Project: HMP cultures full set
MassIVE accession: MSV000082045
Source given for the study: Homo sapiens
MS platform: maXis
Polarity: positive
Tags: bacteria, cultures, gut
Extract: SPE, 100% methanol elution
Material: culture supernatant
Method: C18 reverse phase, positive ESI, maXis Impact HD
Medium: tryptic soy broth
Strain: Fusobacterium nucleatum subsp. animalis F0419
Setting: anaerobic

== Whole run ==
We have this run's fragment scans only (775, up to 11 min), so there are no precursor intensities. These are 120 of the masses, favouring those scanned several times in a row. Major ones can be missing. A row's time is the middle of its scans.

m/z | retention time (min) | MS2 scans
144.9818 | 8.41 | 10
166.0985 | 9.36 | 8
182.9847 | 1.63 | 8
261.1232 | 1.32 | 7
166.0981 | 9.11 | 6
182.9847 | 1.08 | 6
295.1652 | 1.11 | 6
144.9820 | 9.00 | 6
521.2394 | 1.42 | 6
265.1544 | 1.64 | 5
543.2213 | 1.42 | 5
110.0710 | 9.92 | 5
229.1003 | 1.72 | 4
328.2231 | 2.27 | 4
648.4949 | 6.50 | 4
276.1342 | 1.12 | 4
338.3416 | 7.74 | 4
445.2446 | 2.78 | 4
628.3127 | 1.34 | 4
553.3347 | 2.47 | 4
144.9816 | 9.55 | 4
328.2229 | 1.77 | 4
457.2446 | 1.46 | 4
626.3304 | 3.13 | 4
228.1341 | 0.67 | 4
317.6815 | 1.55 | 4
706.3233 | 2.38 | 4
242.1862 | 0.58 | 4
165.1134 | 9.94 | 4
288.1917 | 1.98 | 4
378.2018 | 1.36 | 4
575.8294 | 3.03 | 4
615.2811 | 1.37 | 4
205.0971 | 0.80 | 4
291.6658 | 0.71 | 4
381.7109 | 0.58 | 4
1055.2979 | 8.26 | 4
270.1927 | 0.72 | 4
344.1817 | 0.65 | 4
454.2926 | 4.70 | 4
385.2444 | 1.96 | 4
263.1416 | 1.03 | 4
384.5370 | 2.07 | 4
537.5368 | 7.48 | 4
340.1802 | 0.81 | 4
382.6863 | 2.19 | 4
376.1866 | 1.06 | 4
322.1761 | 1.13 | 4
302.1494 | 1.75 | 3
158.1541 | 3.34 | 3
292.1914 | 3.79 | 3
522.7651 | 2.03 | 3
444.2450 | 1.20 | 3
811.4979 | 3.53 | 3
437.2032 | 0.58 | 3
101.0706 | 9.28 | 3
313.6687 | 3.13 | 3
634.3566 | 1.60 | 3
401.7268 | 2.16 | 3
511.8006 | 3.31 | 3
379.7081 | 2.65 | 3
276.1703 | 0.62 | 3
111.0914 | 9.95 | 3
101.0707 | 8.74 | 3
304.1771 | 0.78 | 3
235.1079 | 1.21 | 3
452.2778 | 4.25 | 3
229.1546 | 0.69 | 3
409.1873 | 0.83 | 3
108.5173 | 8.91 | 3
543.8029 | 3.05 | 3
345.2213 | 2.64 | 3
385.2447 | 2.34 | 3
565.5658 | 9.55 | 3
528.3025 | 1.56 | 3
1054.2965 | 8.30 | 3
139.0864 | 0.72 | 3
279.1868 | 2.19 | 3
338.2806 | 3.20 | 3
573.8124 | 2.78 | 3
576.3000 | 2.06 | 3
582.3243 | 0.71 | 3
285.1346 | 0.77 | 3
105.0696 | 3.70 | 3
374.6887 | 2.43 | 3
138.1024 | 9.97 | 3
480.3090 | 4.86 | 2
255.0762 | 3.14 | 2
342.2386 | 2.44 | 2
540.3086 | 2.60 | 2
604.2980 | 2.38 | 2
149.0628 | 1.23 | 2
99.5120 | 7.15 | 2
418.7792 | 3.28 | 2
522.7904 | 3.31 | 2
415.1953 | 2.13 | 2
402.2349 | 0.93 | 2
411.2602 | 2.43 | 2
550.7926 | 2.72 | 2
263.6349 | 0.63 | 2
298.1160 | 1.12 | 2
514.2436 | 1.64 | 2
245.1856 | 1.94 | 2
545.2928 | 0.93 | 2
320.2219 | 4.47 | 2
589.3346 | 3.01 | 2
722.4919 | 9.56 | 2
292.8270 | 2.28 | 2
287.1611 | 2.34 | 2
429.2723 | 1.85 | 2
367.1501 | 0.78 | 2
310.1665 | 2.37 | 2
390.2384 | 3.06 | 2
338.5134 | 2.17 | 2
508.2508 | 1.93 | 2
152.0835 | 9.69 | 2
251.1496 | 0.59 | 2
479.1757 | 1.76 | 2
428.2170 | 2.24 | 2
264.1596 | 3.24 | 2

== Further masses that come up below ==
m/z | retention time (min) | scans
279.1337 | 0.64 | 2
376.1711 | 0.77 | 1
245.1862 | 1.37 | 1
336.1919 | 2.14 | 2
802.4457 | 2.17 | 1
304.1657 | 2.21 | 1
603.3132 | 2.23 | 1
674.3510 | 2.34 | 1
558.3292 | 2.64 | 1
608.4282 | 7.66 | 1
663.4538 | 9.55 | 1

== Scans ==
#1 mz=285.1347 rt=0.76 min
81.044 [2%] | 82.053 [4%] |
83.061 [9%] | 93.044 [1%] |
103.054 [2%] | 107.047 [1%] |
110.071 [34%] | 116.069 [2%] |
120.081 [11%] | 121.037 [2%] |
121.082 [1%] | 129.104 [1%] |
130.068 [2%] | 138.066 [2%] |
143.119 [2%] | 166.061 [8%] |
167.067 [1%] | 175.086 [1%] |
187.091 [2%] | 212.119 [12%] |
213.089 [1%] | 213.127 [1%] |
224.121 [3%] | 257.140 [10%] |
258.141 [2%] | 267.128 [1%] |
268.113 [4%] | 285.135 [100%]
Tentatively CYCLO(-HIS-PHE), O=C1NC(Cc2cnc[nH]2)C(=O)NC1Cc1ccccc1 or a related isomer (C15H16N4O2, [M+H]+). Confidence 0.69. Class: Carboxylic acids and derivatives.
Assigned peaks:
- 285.135: precursor
- 257.140: C14H17N4O+ (loss of CO)
- 166.061: C7H8N3O2+ (loss of C8H9N)
- 138.066: C6H8N3O+ (loss of C9H9NO)
- 120.081: C8H10N+ (loss of C7H7N3O2)
- 110.071: C5H8N3+ (loss of C10H9NO2)
- 103.054: C8H7+ (loss of C7H10N4O2)
- 83.061: C4H7N2+
- 81.044: C4H5N2+

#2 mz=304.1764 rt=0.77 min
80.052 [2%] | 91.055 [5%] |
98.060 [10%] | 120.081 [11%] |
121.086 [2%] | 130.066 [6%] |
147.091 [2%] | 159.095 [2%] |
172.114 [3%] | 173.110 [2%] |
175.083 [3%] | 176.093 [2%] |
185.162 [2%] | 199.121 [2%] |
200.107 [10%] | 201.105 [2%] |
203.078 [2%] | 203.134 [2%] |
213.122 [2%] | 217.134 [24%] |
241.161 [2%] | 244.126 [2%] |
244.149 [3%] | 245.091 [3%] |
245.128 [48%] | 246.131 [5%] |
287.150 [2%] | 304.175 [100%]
[M+H]+ of C15H21N5O2; probably N=C(N)NCCCC1NC(=O)C(Cc2ccccc2)NC1=O or a near isomer. Confidence 0.76.
Assigned peaks:
- 304.175: precursor
- 287.150: C15H19N4O2+ (loss of NH3)
- 245.128: C14H17N2O2+ (loss of CH5N3)
- 217.134: C13H17N2O+ (loss of C2H5N3O)
- 200.107: C13H14NO+ (loss of C2H8N4O)
- 199.121: C13H15N2+ (loss of C2H7N3O2)
- 176.093: C8H10N5+ (loss of C7H12O2)
- 147.091: C9H11N2+ (loss of C6H11N3O2)
- 120.081: C8H10N+ (loss of C7H12N4O2)
- 98.060: C5H8NO+
- 91.055: C7H7+

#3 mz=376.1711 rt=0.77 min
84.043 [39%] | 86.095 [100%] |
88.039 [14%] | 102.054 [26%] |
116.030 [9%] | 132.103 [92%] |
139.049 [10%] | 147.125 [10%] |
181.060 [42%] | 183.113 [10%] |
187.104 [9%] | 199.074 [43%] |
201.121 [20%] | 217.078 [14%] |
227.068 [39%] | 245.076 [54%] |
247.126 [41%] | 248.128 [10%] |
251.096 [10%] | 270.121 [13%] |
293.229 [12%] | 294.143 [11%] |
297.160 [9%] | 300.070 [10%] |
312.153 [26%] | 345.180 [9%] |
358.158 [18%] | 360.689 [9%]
Tentatively Glu-Asp-Ile, CCC(C)C(NC(=O)C(CC(=O)O)NC(=O)C(N)CCC(=O)O)C(=O)O or a related isomer (C15H25N3O8, [M+H]+). Confidence 0.51. Class: Polypeptides.
Chance of each structure for C15H25N3O8 [M+H]+:
- Glu-Asp-Ile, CCC(C)C(NC(=O)C(CC(=O)O)NC(=O)C(N)CCC(=O)O)C(=O)O: 0.28
- Glu-Asp-Leu, CC(C)CC(NC(=O)C(CC(=O)O)NC(=O)C(N)CCC(=O)O)C(=O)O: 0.05
- something else: 0.67
Assigned peaks:
- 358.158: C15H24N3O7+ (loss of H2O)
- 312.153: C14H22N3O5+ (loss of CH2O2 + H2O)
- 294.143: C14H20N3O4+
- 270.121: C12H18N2O5+•
- 245.076: C9H13N2O6+ (loss of C6H13NO2)
- 227.068: C12H9N3O2+•
- 201.121: C9H17N2O3+ (loss of C6H9NO5)
- 199.074: C13H11O2+
- 183.113: C9H15N2O2+ (loss of C6H11NO6)
- 181.060: C8H9N2O3+ (loss of C7H17NO5)
- 139.049: C6H7N2O2+
- 102.054: C4H8NO2+
- 88.039: C3H6NO2+
- 86.095: C5H12N+

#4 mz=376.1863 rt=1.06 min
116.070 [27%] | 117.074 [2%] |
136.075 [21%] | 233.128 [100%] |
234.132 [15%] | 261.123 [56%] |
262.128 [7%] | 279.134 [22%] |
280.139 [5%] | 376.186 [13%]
[M+H]+ of C19H25N3O5; probably Pro-Tyr-Pro, O=C(NC(Cc1ccc(O)cc1)C(=O)N1CCCC1C(=O)O)C1CCCN1 or a near isomer. Confidence 0.74.
Assigned peaks:
- 376.186: precursor
- 279.134: C14H19N2O4+ (loss of C5H7NO)
- 261.123: C14H17N2O3+ (loss of C5H9NO2)
- 233.128: C13H17N2O2+ (loss of C6H9NO3)
- 136.075: C8H10NO+
- 116.070: C5H10NO2+

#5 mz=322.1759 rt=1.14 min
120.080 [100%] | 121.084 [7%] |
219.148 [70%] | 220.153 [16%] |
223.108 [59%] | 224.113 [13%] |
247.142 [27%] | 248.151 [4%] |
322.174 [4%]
[M+H]+ of C16H23N3O4; probably Val-Phe-Gly, CC(C)C(N)C(=O)NC(Cc1ccccc1)C(=O)NCC(=O)O or a near isomer. Confidence 0.79. Class: Polypeptides.
Assigned peaks:
- 322.174: precursor
- 247.142: C14H19N2O2+ (loss of C2H5NO2)
- 223.108: C11H15N2O3+ (loss of C5H9NO)
- 219.148: C13H19N2O+ (loss of C3H5NO3)
- 120.080: C8H10N+

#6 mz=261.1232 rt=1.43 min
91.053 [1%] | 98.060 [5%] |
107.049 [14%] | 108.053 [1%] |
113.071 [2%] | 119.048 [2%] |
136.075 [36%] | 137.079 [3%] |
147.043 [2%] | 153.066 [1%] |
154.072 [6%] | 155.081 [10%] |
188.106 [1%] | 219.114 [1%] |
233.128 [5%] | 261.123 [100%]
[M+H]+ of C14H16N2O3. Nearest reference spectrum cyclo(tyrosyl-prolyl), O=C1C(Cc2ccc(O)cc2)N=C(O)C2CCCN12; the fit is partial, so an isomer is as likely.
Assigned peaks:
- 261.123: precursor
- 233.128: C13H17N2O2+ (loss of CO)
- 188.106: C12H14NO+ (loss of C2H3NO2)
- 155.081: C7H11N2O2+ (loss of C7H6O)
- 154.072: C7H10N2O2+•
- 153.066: C7H9N2O2+ (loss of C7H8O)
- 147.043: C9H7O2+ (loss of C5H10N2O)
- 136.075: C8H10NO+ (loss of C6H7NO2)
- 113.071: C5H9N2O+ (loss of C9H8O2)
- 107.049: C7H7O+ (loss of C7H10N2O2)
- 98.060: C5H8NO+ (loss of C9H9NO2)

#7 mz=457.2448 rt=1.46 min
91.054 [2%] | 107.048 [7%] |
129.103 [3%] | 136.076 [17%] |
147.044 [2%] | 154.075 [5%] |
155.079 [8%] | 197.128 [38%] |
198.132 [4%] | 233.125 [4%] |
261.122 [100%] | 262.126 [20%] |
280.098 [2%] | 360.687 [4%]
Tentatively Mabetailiamide, CC(C)C1NC(=O)C2CCCN2C(=O)C(Cc2ccc(O)cc2)NC(=O)C2CCCN2C1=O or a related isomer (C24H32N4O5, [M+H]+). Confidence 0.59. Class: Carboxylic acids and derivatives.
Assigned peaks:
- 261.122: C14H17N2O3+ (loss of C10H16N2O2)
- 197.128: C10H17N2O2+
- 136.076: C8H10NO+

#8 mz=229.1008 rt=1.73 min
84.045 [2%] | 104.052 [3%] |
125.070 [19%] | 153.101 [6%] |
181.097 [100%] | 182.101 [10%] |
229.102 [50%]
Tentatively cyclo(methionylpropyl), CSCCC1NC(=O)C2CCCN2C1=O or a related isomer (C10H16N2O2S, [M+H]+). Confidence 0.60.
Assigned peaks:
- 229.102: precursor
- 181.097: C9H13N2O2+ (loss of CH4S)
- 153.101: C8H13N2O+ (loss of C2H4OS)
- 125.070: C6H9N2O+ (loss of C4H8OS)

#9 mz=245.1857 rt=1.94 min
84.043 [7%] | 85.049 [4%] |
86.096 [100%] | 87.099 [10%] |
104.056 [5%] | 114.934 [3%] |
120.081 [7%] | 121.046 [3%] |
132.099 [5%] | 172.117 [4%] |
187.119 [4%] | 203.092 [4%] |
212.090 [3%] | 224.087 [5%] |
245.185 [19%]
[M+H]+ of C12H24N2O3; probably Leucylleucine, CC(C)CC(N)C(=O)NC(CC(C)C)C(=O)O or a near isomer. Confidence 0.77. Class: Carboxylic acids and derivatives.
Chance of each structure for C12H24N2O3 [M+H]+:
- Leucylleucine, CC(C)CC(N)C(=O)NC(CC(C)C)C(=O)O: 0.22
- H-Leu-Ile-OH, CCC(C)C(NC(=O)C(N)CC(C)C)C(=O)O: 0.11
- H-Ile-Leu-OH, CCC(C)C(N)C(=O)NC(CC(C)C)C(=O)O: 0.06
- Isoleucylisoleucine, CCC(C)C(N)C(=O)NC(C(=O)O)C(C)CC: 0.03
- something else: 0.58
Assigned peaks:
- 245.185: precursor
- 120.081: C8H10N+
- 86.096: C5H12N+ (loss of C7H13NO3)
- 84.043: C4H6NO+ (loss of C8H19NO2)

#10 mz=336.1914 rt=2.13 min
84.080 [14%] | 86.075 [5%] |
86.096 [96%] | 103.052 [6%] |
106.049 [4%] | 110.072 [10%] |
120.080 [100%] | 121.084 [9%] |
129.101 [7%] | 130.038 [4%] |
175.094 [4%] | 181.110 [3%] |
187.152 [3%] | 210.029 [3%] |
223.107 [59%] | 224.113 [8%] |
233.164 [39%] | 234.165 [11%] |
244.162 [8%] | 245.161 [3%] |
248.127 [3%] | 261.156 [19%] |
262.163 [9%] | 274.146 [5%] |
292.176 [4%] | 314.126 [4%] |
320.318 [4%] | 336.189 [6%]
Tentatively Leu-Phe-Gly, CC(C)CC(N)C(=O)NC(Cc1ccccc1)C(=O)NCC(=O)O or a related isomer (C17H25N3O4, [M+H]+). Confidence 0.52.
Chance of each structure for C17H25N3O4 [M+H]+:
- Leu-Phe-Gly, CC(C)CC(N)C(=O)NC(Cc1ccccc1)C(=O)NCC(=O)O: 0.38
- Ile-Phe-Gly, CCC(C)C(N)C(=O)NC(Cc1ccccc1)C(=O)NCC(=O)O: 0.07
- something else: 0.55
Assigned peaks:
- 336.189: precursor
- 233.164: C14H21N2O+ (loss of C3H5NO3)
- 223.107: C11H15N2O3+ (loss of C6H11NO)
- 129.101: C6H13N2O+
- 120.080: C8H10N+
- 110.072: C5H8N3+
- 86.096: C5H12N+
- 84.080: C5H10N+

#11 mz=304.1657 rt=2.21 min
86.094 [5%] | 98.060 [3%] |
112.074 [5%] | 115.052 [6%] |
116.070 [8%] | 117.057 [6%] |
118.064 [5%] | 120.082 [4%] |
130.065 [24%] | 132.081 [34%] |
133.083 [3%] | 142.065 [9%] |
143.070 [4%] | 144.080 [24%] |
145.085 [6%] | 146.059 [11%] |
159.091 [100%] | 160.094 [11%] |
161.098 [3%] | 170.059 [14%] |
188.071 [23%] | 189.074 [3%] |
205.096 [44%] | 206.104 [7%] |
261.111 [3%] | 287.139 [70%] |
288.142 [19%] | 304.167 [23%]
Tentatively tryptophylvaline, CC(C)C(NC(=O)C(N)Cc1c[nH]c2ccccc12)C(=O)O or a related isomer (C16H21N3O3, [M+H]+). Confidence 0.57. Class: Carboxylic acids and derivatives.
Assigned peaks:
- 304.167: precursor
- 287.139: C16H19N2O3+ (loss of NH3)
- 205.096: C11H13N2O2+ (loss of C5H9NO)
- 188.071: C11H10NO2+ (loss of C5H12N2O)
- 170.059: C11H8NO+ (loss of C5H14N2O2)
- 159.091: C10H11N2+ (loss of C6H11NO3)
- 146.059: C9H8NO+ (loss of C7H14N2O2)
- 144.080: C10H10N+ (loss of C6H12N2O3)
- 142.065: C10H8N+ (loss of C6H14N2O3)
- 132.081: C9H10N+ (loss of C7H12N2O3)
- 130.065: C9H8N+ (loss of C7H14N2O3)
- 118.064: C8H8N+ (loss of C8H14N2O3)
- 116.070: C5H10NO2+ (loss of C11H12N2O)
- 112.074: C6H10NO+ (loss of C10H12N2O2)

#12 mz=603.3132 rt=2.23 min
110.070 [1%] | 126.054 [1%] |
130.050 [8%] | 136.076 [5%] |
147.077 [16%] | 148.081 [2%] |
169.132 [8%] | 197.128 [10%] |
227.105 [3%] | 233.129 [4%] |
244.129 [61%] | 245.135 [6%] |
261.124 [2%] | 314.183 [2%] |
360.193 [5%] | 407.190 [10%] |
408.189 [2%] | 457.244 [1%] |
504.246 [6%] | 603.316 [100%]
[M+H]+ of C29H42N6O8; probably CC(C)C(N)C(=O)N1CCCC1C(=O)NC(Cc1ccc(O)cc1)C(=O)N1CCCC1C(=O)NC(CCC(N)=O)C(=O)O or a near isomer. Confidence 0.77.
Assigned peaks:
- 603.316: precursor
- 244.129: C10H18N3O4+
- 233.129: C13H17N2O2+
- 197.128: C10H17N2O2+
- 169.132: C9H17N2O+
- 147.077: C5H11N2O3+
- 136.076: C8H10NO+
- 130.050: C5H8NO3+

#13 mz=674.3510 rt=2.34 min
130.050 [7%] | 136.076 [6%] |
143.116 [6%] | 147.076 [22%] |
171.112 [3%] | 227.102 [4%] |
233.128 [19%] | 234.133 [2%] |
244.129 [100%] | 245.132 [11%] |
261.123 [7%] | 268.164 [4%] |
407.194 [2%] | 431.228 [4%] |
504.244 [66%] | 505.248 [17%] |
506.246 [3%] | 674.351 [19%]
Tentatively CC(N)C(=O)NC(C(=O)N1CCCC1C(=O)NC(Cc1ccc(O)cc1)C(=O)N1CCCC1C(=O)NC(CCC(N)=O)C(=O)O)C(C)C or a related isomer (C32H47N7O9, [M+H]+). Confidence 0.51.
Assigned peaks:
- 674.351: precursor
- 268.164: C13H22N3O3+
- 261.123: C14H17N2O3+
- 233.128: C13H17N2O2+
- 147.076: C5H11N2O3+
- 136.076: C8H10NO+
- 130.050: C5H8NO3+

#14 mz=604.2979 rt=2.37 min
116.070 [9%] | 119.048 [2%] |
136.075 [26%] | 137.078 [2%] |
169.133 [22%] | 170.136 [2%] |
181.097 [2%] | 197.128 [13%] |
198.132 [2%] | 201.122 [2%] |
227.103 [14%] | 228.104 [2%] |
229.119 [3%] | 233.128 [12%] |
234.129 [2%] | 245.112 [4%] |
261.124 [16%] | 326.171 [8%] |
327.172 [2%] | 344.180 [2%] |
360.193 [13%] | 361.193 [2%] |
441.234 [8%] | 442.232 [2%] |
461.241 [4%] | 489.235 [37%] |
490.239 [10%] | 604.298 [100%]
[M+H]+ of C29H41N5O9; probably beta-casochemotide-1, CC(C)C(NC(=O)C1CCCN1C(=O)C(N)Cc1ccc(O)cc1)C(=O)NC(CCC(=O)O)C(=O)N1CCCC1C(=O)O or a near isomer. Confidence 0.78. Class: Polypeptides.
Assigned peaks:
- 604.298: precursor
- 489.235: C24H33N4O7+ (loss of C5H9NO2)
- 442.232: C24H32N3O5+ (loss of C5H10N2O4)
- 344.180: C15H26N3O6+
- 261.124: C14H17N2O3+
- 245.112: C10H17N2O5+
- 233.128: C13H17N2O2+
- 229.119: C10H17N2O4+
- 227.103: C10H15N2O4+
- 201.122: C9H17N2O3+
- 197.128: C10H17N2O2+
- 181.097: C9H13N2O2+
- 169.133: C9H17N2O+
- 136.075: C8H10NO+
- 116.070: C5H10NO2+

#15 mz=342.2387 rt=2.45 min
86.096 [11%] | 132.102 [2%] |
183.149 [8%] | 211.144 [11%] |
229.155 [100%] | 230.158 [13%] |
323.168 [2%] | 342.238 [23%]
diprotin A, C17H31N3O4, [M+H]+, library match (level 2). SMILES CCC(C)C(N)C(=O)N1CCCC1C(=O)NC(C(=O)O)C(C)CC Stereochemistry is not determined.
Assigned peaks:
- 342.238: precursor
- 229.155: C11H21N2O3+ (loss of C6H11NO)
- 211.144: C11H19N2O2+ (loss of C6H13NO2)
- 183.149: C10H19N2O+ (loss of C7H13NO3)
- 132.102: C6H14NO2+
- 86.096: C5H12N+

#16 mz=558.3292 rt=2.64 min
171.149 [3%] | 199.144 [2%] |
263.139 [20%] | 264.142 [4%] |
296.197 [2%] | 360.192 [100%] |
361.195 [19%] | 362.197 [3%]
[M+H]+ of C29H43N5O6; probably CC(C)C(N)C(=O)NC(C(=O)N1CCCC1C(=O)N1CCCC1C(=O)NC(Cc1ccccc1)C(=O)O)C(C)C or a near isomer. Confidence 0.78. Class: Polypeptides.
Assigned peaks:
- 360.192: C19H26N3O4+ (loss of C10H18N2O2)
- 263.139: C14H19N2O3+

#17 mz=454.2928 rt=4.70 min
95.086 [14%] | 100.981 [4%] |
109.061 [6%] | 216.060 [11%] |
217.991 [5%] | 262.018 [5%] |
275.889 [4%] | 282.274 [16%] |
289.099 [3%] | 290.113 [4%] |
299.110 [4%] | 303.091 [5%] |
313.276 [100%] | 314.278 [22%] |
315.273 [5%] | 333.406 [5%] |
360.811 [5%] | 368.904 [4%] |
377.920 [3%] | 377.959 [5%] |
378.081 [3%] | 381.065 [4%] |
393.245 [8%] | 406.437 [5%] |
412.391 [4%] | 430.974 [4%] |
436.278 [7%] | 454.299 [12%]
Fragments are those of a lysophosphatidylethanolamine. Mass fits LPE 16:0, C21H44NO7P, as [M+H]+.
Assigned peaks:
- 436.278: C21H43NO6P+ (loss of H2O)
- 95.086: C7H11+

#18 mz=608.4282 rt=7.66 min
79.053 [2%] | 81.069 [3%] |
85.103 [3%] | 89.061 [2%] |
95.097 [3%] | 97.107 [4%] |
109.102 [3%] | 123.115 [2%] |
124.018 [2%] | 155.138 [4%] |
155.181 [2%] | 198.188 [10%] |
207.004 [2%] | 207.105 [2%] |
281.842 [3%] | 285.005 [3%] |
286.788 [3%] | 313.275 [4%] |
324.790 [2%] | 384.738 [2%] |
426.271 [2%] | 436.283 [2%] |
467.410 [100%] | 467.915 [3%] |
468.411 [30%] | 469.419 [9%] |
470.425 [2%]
phosphatidylethanolamine; PE 26:0; C31H62NO8P; [M+H]+. Only the total of carbons and double bonds is known.
Assigned peaks:
- 467.410: C29H55O4+ (loss of C2H8NO4P)

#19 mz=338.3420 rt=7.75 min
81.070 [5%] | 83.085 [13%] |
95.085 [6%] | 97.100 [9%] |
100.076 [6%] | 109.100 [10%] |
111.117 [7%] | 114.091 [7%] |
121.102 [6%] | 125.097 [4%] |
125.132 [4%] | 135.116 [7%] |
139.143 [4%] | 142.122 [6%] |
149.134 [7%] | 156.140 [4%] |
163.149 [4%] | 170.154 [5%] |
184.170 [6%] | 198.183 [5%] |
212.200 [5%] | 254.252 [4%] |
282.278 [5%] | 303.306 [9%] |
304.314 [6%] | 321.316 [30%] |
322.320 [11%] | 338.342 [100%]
[M+H]+ of FA 22:1 amide, C22H43NO; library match, given at the level the spectrum supports. Belongs to fatty acid amide.
Assigned peaks:
- 338.342: precursor
- 321.316: C22H41O+ (loss of NH3)
- 282.278: C18H36NO+ (loss of C4H8)
- 212.200: C13H26NO+ (loss of C9H18)
- 184.170: C11H22NO+ (loss of C11H22)
- 170.154: C10H20NO+ (loss of C12H24)
- 163.149: C12H19+
- 142.122: C8H16NO+ (loss of C14H28)
- 135.116: C10H15+
- 125.132: C9H17+
- 121.102: C9H13+
- 114.091: C6H12NO+
- 111.117: C8H15+
- 109.100: C8H13+
- 100.076: C5H10NO+
- 97.100: C7H13+
- 95.085: C7H11+
- 83.085: C6H11+
- 81.070: C6H9+

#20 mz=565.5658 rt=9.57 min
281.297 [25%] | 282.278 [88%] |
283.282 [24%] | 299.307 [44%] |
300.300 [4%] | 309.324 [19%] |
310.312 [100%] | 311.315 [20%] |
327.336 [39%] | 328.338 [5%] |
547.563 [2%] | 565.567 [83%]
[M+H]+ of C36H72N2O2; probably N-[2-(hexadecanoylamino)ethyl]octadecanamide, CCCCCCCCCCCCCCCCCC(=O)NCCNC(=O)CCCCCCCCCCCCCCC or a near isomer. Confidence 0.73. Class: Fatty Acyls.
Assigned peaks:
- 565.567: precursor
- 327.336: C20H43N2O+
- 310.312: C20H40NO+
- 309.324: C20H41N2+
- 299.307: C18H39N2O+
- 282.278: C18H36NO+

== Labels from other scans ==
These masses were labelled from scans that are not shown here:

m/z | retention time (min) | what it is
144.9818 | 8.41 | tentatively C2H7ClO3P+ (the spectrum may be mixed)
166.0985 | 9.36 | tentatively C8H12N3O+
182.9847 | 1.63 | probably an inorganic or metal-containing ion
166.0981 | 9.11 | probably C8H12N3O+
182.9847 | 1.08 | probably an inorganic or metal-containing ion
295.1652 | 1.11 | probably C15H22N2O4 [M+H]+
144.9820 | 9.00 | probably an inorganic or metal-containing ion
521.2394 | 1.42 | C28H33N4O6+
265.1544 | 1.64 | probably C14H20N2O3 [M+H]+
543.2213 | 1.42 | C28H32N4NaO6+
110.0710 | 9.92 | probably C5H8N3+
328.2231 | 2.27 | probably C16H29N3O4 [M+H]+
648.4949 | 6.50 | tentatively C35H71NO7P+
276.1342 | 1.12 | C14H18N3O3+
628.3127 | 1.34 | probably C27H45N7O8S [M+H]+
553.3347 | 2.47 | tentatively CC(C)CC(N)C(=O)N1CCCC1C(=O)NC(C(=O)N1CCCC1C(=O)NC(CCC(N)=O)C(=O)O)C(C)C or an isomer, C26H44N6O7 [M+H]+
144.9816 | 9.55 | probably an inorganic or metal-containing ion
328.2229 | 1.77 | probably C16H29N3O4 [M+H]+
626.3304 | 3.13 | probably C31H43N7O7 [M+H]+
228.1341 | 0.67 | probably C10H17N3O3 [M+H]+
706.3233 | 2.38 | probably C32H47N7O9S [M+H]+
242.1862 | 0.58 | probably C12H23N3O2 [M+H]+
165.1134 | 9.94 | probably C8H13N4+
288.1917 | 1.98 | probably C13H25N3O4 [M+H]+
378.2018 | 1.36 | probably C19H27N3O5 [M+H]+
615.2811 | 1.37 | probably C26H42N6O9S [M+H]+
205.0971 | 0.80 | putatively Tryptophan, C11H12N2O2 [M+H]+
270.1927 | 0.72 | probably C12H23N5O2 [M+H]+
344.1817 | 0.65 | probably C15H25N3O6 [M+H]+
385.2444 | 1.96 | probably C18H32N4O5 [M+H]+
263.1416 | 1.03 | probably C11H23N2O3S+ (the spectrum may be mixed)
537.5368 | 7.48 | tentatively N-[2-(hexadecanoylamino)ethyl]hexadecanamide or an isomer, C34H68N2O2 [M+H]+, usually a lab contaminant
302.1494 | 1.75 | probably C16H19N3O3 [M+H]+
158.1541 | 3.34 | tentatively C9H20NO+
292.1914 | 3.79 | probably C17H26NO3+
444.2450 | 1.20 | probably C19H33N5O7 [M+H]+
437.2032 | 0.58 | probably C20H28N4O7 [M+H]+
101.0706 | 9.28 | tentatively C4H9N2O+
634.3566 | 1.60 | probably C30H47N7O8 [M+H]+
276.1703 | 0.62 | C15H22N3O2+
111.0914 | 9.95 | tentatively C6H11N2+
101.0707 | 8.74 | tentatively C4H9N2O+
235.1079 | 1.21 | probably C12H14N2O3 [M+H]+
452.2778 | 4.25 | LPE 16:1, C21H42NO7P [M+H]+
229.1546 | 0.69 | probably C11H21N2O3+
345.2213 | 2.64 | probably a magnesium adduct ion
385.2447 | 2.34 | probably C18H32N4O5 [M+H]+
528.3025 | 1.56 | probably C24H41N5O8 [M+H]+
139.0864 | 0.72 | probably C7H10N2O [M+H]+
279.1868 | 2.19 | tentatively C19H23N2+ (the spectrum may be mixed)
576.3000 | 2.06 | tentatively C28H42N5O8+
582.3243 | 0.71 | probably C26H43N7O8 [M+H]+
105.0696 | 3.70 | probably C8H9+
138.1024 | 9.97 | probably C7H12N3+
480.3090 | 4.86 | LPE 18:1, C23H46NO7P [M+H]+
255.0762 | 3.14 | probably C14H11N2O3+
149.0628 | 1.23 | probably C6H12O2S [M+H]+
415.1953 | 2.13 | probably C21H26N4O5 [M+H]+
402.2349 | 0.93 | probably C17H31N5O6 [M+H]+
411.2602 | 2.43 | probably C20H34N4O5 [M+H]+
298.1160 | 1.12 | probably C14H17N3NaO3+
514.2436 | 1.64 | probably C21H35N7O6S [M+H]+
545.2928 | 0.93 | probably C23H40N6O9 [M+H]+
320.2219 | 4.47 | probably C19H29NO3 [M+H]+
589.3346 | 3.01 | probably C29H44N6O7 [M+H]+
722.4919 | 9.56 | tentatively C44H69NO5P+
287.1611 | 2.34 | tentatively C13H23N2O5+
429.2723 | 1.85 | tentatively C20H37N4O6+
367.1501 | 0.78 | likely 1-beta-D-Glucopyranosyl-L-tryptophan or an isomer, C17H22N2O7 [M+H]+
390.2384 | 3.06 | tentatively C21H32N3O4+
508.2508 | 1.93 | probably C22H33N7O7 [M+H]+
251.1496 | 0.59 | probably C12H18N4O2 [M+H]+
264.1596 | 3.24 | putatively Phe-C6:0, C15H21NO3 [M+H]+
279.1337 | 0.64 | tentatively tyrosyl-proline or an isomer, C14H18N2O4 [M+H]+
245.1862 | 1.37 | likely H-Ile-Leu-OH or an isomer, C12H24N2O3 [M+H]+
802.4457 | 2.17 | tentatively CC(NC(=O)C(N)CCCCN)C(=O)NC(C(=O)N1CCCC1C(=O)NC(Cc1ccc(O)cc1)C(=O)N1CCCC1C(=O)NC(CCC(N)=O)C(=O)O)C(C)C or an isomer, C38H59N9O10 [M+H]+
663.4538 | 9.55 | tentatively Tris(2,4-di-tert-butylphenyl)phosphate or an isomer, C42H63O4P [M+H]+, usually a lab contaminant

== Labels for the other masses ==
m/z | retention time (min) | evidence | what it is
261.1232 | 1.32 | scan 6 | tentatively cyclo(tyrosyl-prolyl) or an isomer, C14H16N2O3 [M+H]+
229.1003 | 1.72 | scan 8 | tentatively cyclo(methionylpropyl) or an isomer, C10H16N2O2S [M+H]+
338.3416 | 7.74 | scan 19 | putatively FA 22:1 amide, C22H43NO [M+H]+, usually a lab contaminant
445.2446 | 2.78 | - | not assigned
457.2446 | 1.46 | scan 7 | tentatively Mabetailiamide or an isomer, C24H32N4O5 [M+H]+
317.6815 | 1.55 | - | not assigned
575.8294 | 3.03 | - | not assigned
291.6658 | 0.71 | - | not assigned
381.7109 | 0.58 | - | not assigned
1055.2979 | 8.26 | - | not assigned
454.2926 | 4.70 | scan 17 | LPE 16:0, C21H44NO7P [M+H]+
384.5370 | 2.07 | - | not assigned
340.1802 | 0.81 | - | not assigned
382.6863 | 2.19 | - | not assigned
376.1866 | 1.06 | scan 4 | likely Pro-Tyr-Pro or an isomer, C19H25N3O5 [M+H]+
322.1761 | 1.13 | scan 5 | likely Val-Phe-Gly or an isomer, C16H23N3O4 [M+H]+
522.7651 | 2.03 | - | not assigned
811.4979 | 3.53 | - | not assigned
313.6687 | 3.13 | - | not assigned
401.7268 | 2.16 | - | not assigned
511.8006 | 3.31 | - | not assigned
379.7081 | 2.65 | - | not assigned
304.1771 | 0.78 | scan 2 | likely N=C(N)NCCCC1NC(=O)C(Cc2ccccc2)NC1=O or an isomer, C15H21N5O2 [M+H]+
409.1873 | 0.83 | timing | probably [2M+H]+ of the molecule that gives 205.0971 (putatively Tryptophan)
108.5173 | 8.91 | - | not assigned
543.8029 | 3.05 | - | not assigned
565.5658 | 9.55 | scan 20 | likely N-[2-(hexadecanoylamino)ethyl]octadecanamide or an isomer, C36H72N2O2 [M+H]+, usually a lab contaminant
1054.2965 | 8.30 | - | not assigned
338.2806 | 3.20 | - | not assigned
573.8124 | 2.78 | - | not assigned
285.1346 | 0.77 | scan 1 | tentatively CYCLO(-HIS-PHE) or an isomer, C15H16N4O2 [M+H]+
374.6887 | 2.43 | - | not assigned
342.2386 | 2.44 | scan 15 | putatively diprotin A or an isomer, C17H31N3O4 [M+H]+
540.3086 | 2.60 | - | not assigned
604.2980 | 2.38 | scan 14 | likely beta-casochemotide-1 or an isomer, C29H41N5O9 [M+H]+
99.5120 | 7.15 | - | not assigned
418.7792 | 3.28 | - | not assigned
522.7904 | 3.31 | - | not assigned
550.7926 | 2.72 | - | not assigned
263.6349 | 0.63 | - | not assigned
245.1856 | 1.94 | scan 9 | likely Leucylleucine or an isomer, C12H24N2O3 [M+H]+
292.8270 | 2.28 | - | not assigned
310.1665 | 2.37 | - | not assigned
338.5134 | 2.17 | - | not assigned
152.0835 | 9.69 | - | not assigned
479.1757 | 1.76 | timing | probably [2M+Na]+ of the molecule that gives 229.1003 (tentatively cyclo(methionylpropyl) or an isomer)
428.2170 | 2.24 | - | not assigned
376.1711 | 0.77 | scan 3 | tentatively Glu-Asp-Ile or an isomer, C15H25N3O8 [M+H]+
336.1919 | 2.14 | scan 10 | tentatively Leu-Phe-Gly or an isomer, C17H25N3O4 [M+H]+
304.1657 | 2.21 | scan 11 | tentatively tryptophylvaline or an isomer, C16H21N3O3 [M+H]+
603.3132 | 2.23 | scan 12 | likely CC(C)C(N)C(=O)N1CCCC1C(=O)NC(Cc1ccc(O)cc1)C(=O)N1CCCC1C(=O)NC(CCC(N)=O)C(=O)O or an isomer, C29H42N6O8 [M+H]+
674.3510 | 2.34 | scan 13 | tentatively CC(N)C(=O)NC(C(=O)N1CCCC1C(=O)NC(Cc1ccc(O)cc1)C(=O)N1CCCC1C(=O)NC(CCC(N)=O)C(=O)O)C(C)C or an isomer, C32H47N7O9 [M+H]+
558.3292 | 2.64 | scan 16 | likely CC(C)C(N)C(=O)NC(C(=O)N1CCCC1C(=O)N1CCCC1C(=O)NC(Cc1ccccc1)C(=O)O)C(C)C or an isomer, C29H43N5O6 [M+H]+
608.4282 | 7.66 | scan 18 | PE 26:0, C31H62NO8P [M+H]+

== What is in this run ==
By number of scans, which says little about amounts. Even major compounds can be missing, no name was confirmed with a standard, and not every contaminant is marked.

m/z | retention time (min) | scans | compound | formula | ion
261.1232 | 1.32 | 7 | tentatively cyclo(tyrosyl-prolyl) or an isomer | C14H16N2O3 | [M+H]+
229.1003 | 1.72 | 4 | tentatively cyclo(methionylpropyl) or an isomer | C10H16N2O2S | [M+H]+
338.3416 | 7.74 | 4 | putatively FA 22:1 amide, usually a lab contaminant | C22H43NO | [M+H]+
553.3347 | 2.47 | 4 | tentatively CC(C)CC(N)C(=O)N1CCCC1C(=O)NC(C(=O)N1CCCC1C(=O)NC(CCC(N)=O)C(=O)O)C(C)C or an isomer | C26H44N6O7 | [M+H]+
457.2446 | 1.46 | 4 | tentatively Mabetailiamide or an isomer | C24H32N4O5 | [M+H]+
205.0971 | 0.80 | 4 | putatively Tryptophan | C11H12N2O2 | [M+H]+
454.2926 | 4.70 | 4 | LPE 16:0 | C21H44NO7P | [M+H]+
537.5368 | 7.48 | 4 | tentatively N-[2-(hexadecanoylamino)ethyl]hexadecanamide or an isomer, usually a lab contaminant | C34H68N2O2 | [M+H]+
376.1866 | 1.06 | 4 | likely Pro-Tyr-Pro or an isomer | C19H25N3O5 | [M+H]+
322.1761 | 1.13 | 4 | likely Val-Phe-Gly or an isomer | C16H23N3O4 | [M+H]+
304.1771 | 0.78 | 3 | likely N=C(N)NCCCC1NC(=O)C(Cc2ccccc2)NC1=O or an isomer | C15H21N5O2 | [M+H]+
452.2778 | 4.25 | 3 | LPE 16:1 | C21H42NO7P | [M+H]+
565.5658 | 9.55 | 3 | likely N-[2-(hexadecanoylamino)ethyl]octadecanamide or an isomer, usually a lab contaminant | C36H72N2O2 | [M+H]+
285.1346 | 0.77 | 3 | tentatively CYCLO(-HIS-PHE) or an isomer | C15H16N4O2 | [M+H]+
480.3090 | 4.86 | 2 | LPE 18:1 | C23H46NO7P | [M+H]+
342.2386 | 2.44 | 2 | putatively diprotin A or an isomer | C17H31N3O4 | [M+H]+
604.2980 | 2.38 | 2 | likely beta-casochemotide-1 or an isomer | C29H41N5O9 | [M+H]+
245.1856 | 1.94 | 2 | likely Leucylleucine or an isomer | C12H24N2O3 | [M+H]+
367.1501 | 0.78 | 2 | likely 1-beta-D-Glucopyranosyl-L-tryptophan or an isomer | C17H22N2O7 | [M+H]+
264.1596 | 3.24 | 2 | putatively Phe-C6:0 | C15H21NO3 | [M+H]+
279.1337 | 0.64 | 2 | tentatively tyrosyl-proline or an isomer | C14H18N2O4 | [M+H]+
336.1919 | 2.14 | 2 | tentatively Leu-Phe-Gly or an isomer | C17H25N3O4 | [M+H]+
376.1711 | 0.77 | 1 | tentatively Glu-Asp-Ile or an isomer | C15H25N3O8 | [M+H]+
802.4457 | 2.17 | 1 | tentatively CC(NC(=O)C(N)CCCCN)C(=O)NC(C(=O)N1CCCC1C(=O)NC(Cc1ccc(O)cc1)C(=O)N1CCCC1C(=O)NC(CCC(N)=O)C(=O)O)C(C)C or an isomer | C38H59N9O10 | [M+H]+
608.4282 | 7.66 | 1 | PE 26:0 | C31H62NO8P | [M+H]+
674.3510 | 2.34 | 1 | tentatively CC(N)C(=O)NC(C(=O)N1CCCC1C(=O)NC(Cc1ccc(O)cc1)C(=O)N1CCCC1C(=O)NC(CCC(N)=O)C(=O)O)C(C)C or an isomer | C32H47N7O9 | [M+H]+
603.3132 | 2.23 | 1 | likely CC(C)C(N)C(=O)N1CCCC1C(=O)NC(Cc1ccc(O)cc1)C(=O)N1CCCC1C(=O)NC(CCC(N)=O)C(=O)O or an isomer | C29H42N6O8 | [M+H]+
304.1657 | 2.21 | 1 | tentatively tryptophylvaline or an isomer | C16H21N3O3 | [M+H]+
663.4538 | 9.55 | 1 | tentatively Tris(2,4-di-tert-butylphenyl)phosphate or an isomer, usually a lab contaminant | C42H63O4P | [M+H]+
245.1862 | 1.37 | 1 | likely H-Ile-Leu-OH or an isomer | C12H24N2O3 | [M+H]+
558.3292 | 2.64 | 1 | likely CC(C)C(N)C(=O)NC(C(=O)N1CCCC1C(=O)N1CCCC1C(=O)NC(Cc1ccccc1)C(=O)O)C(C)C or an isomer | C29H43N5O6 | [M+H]+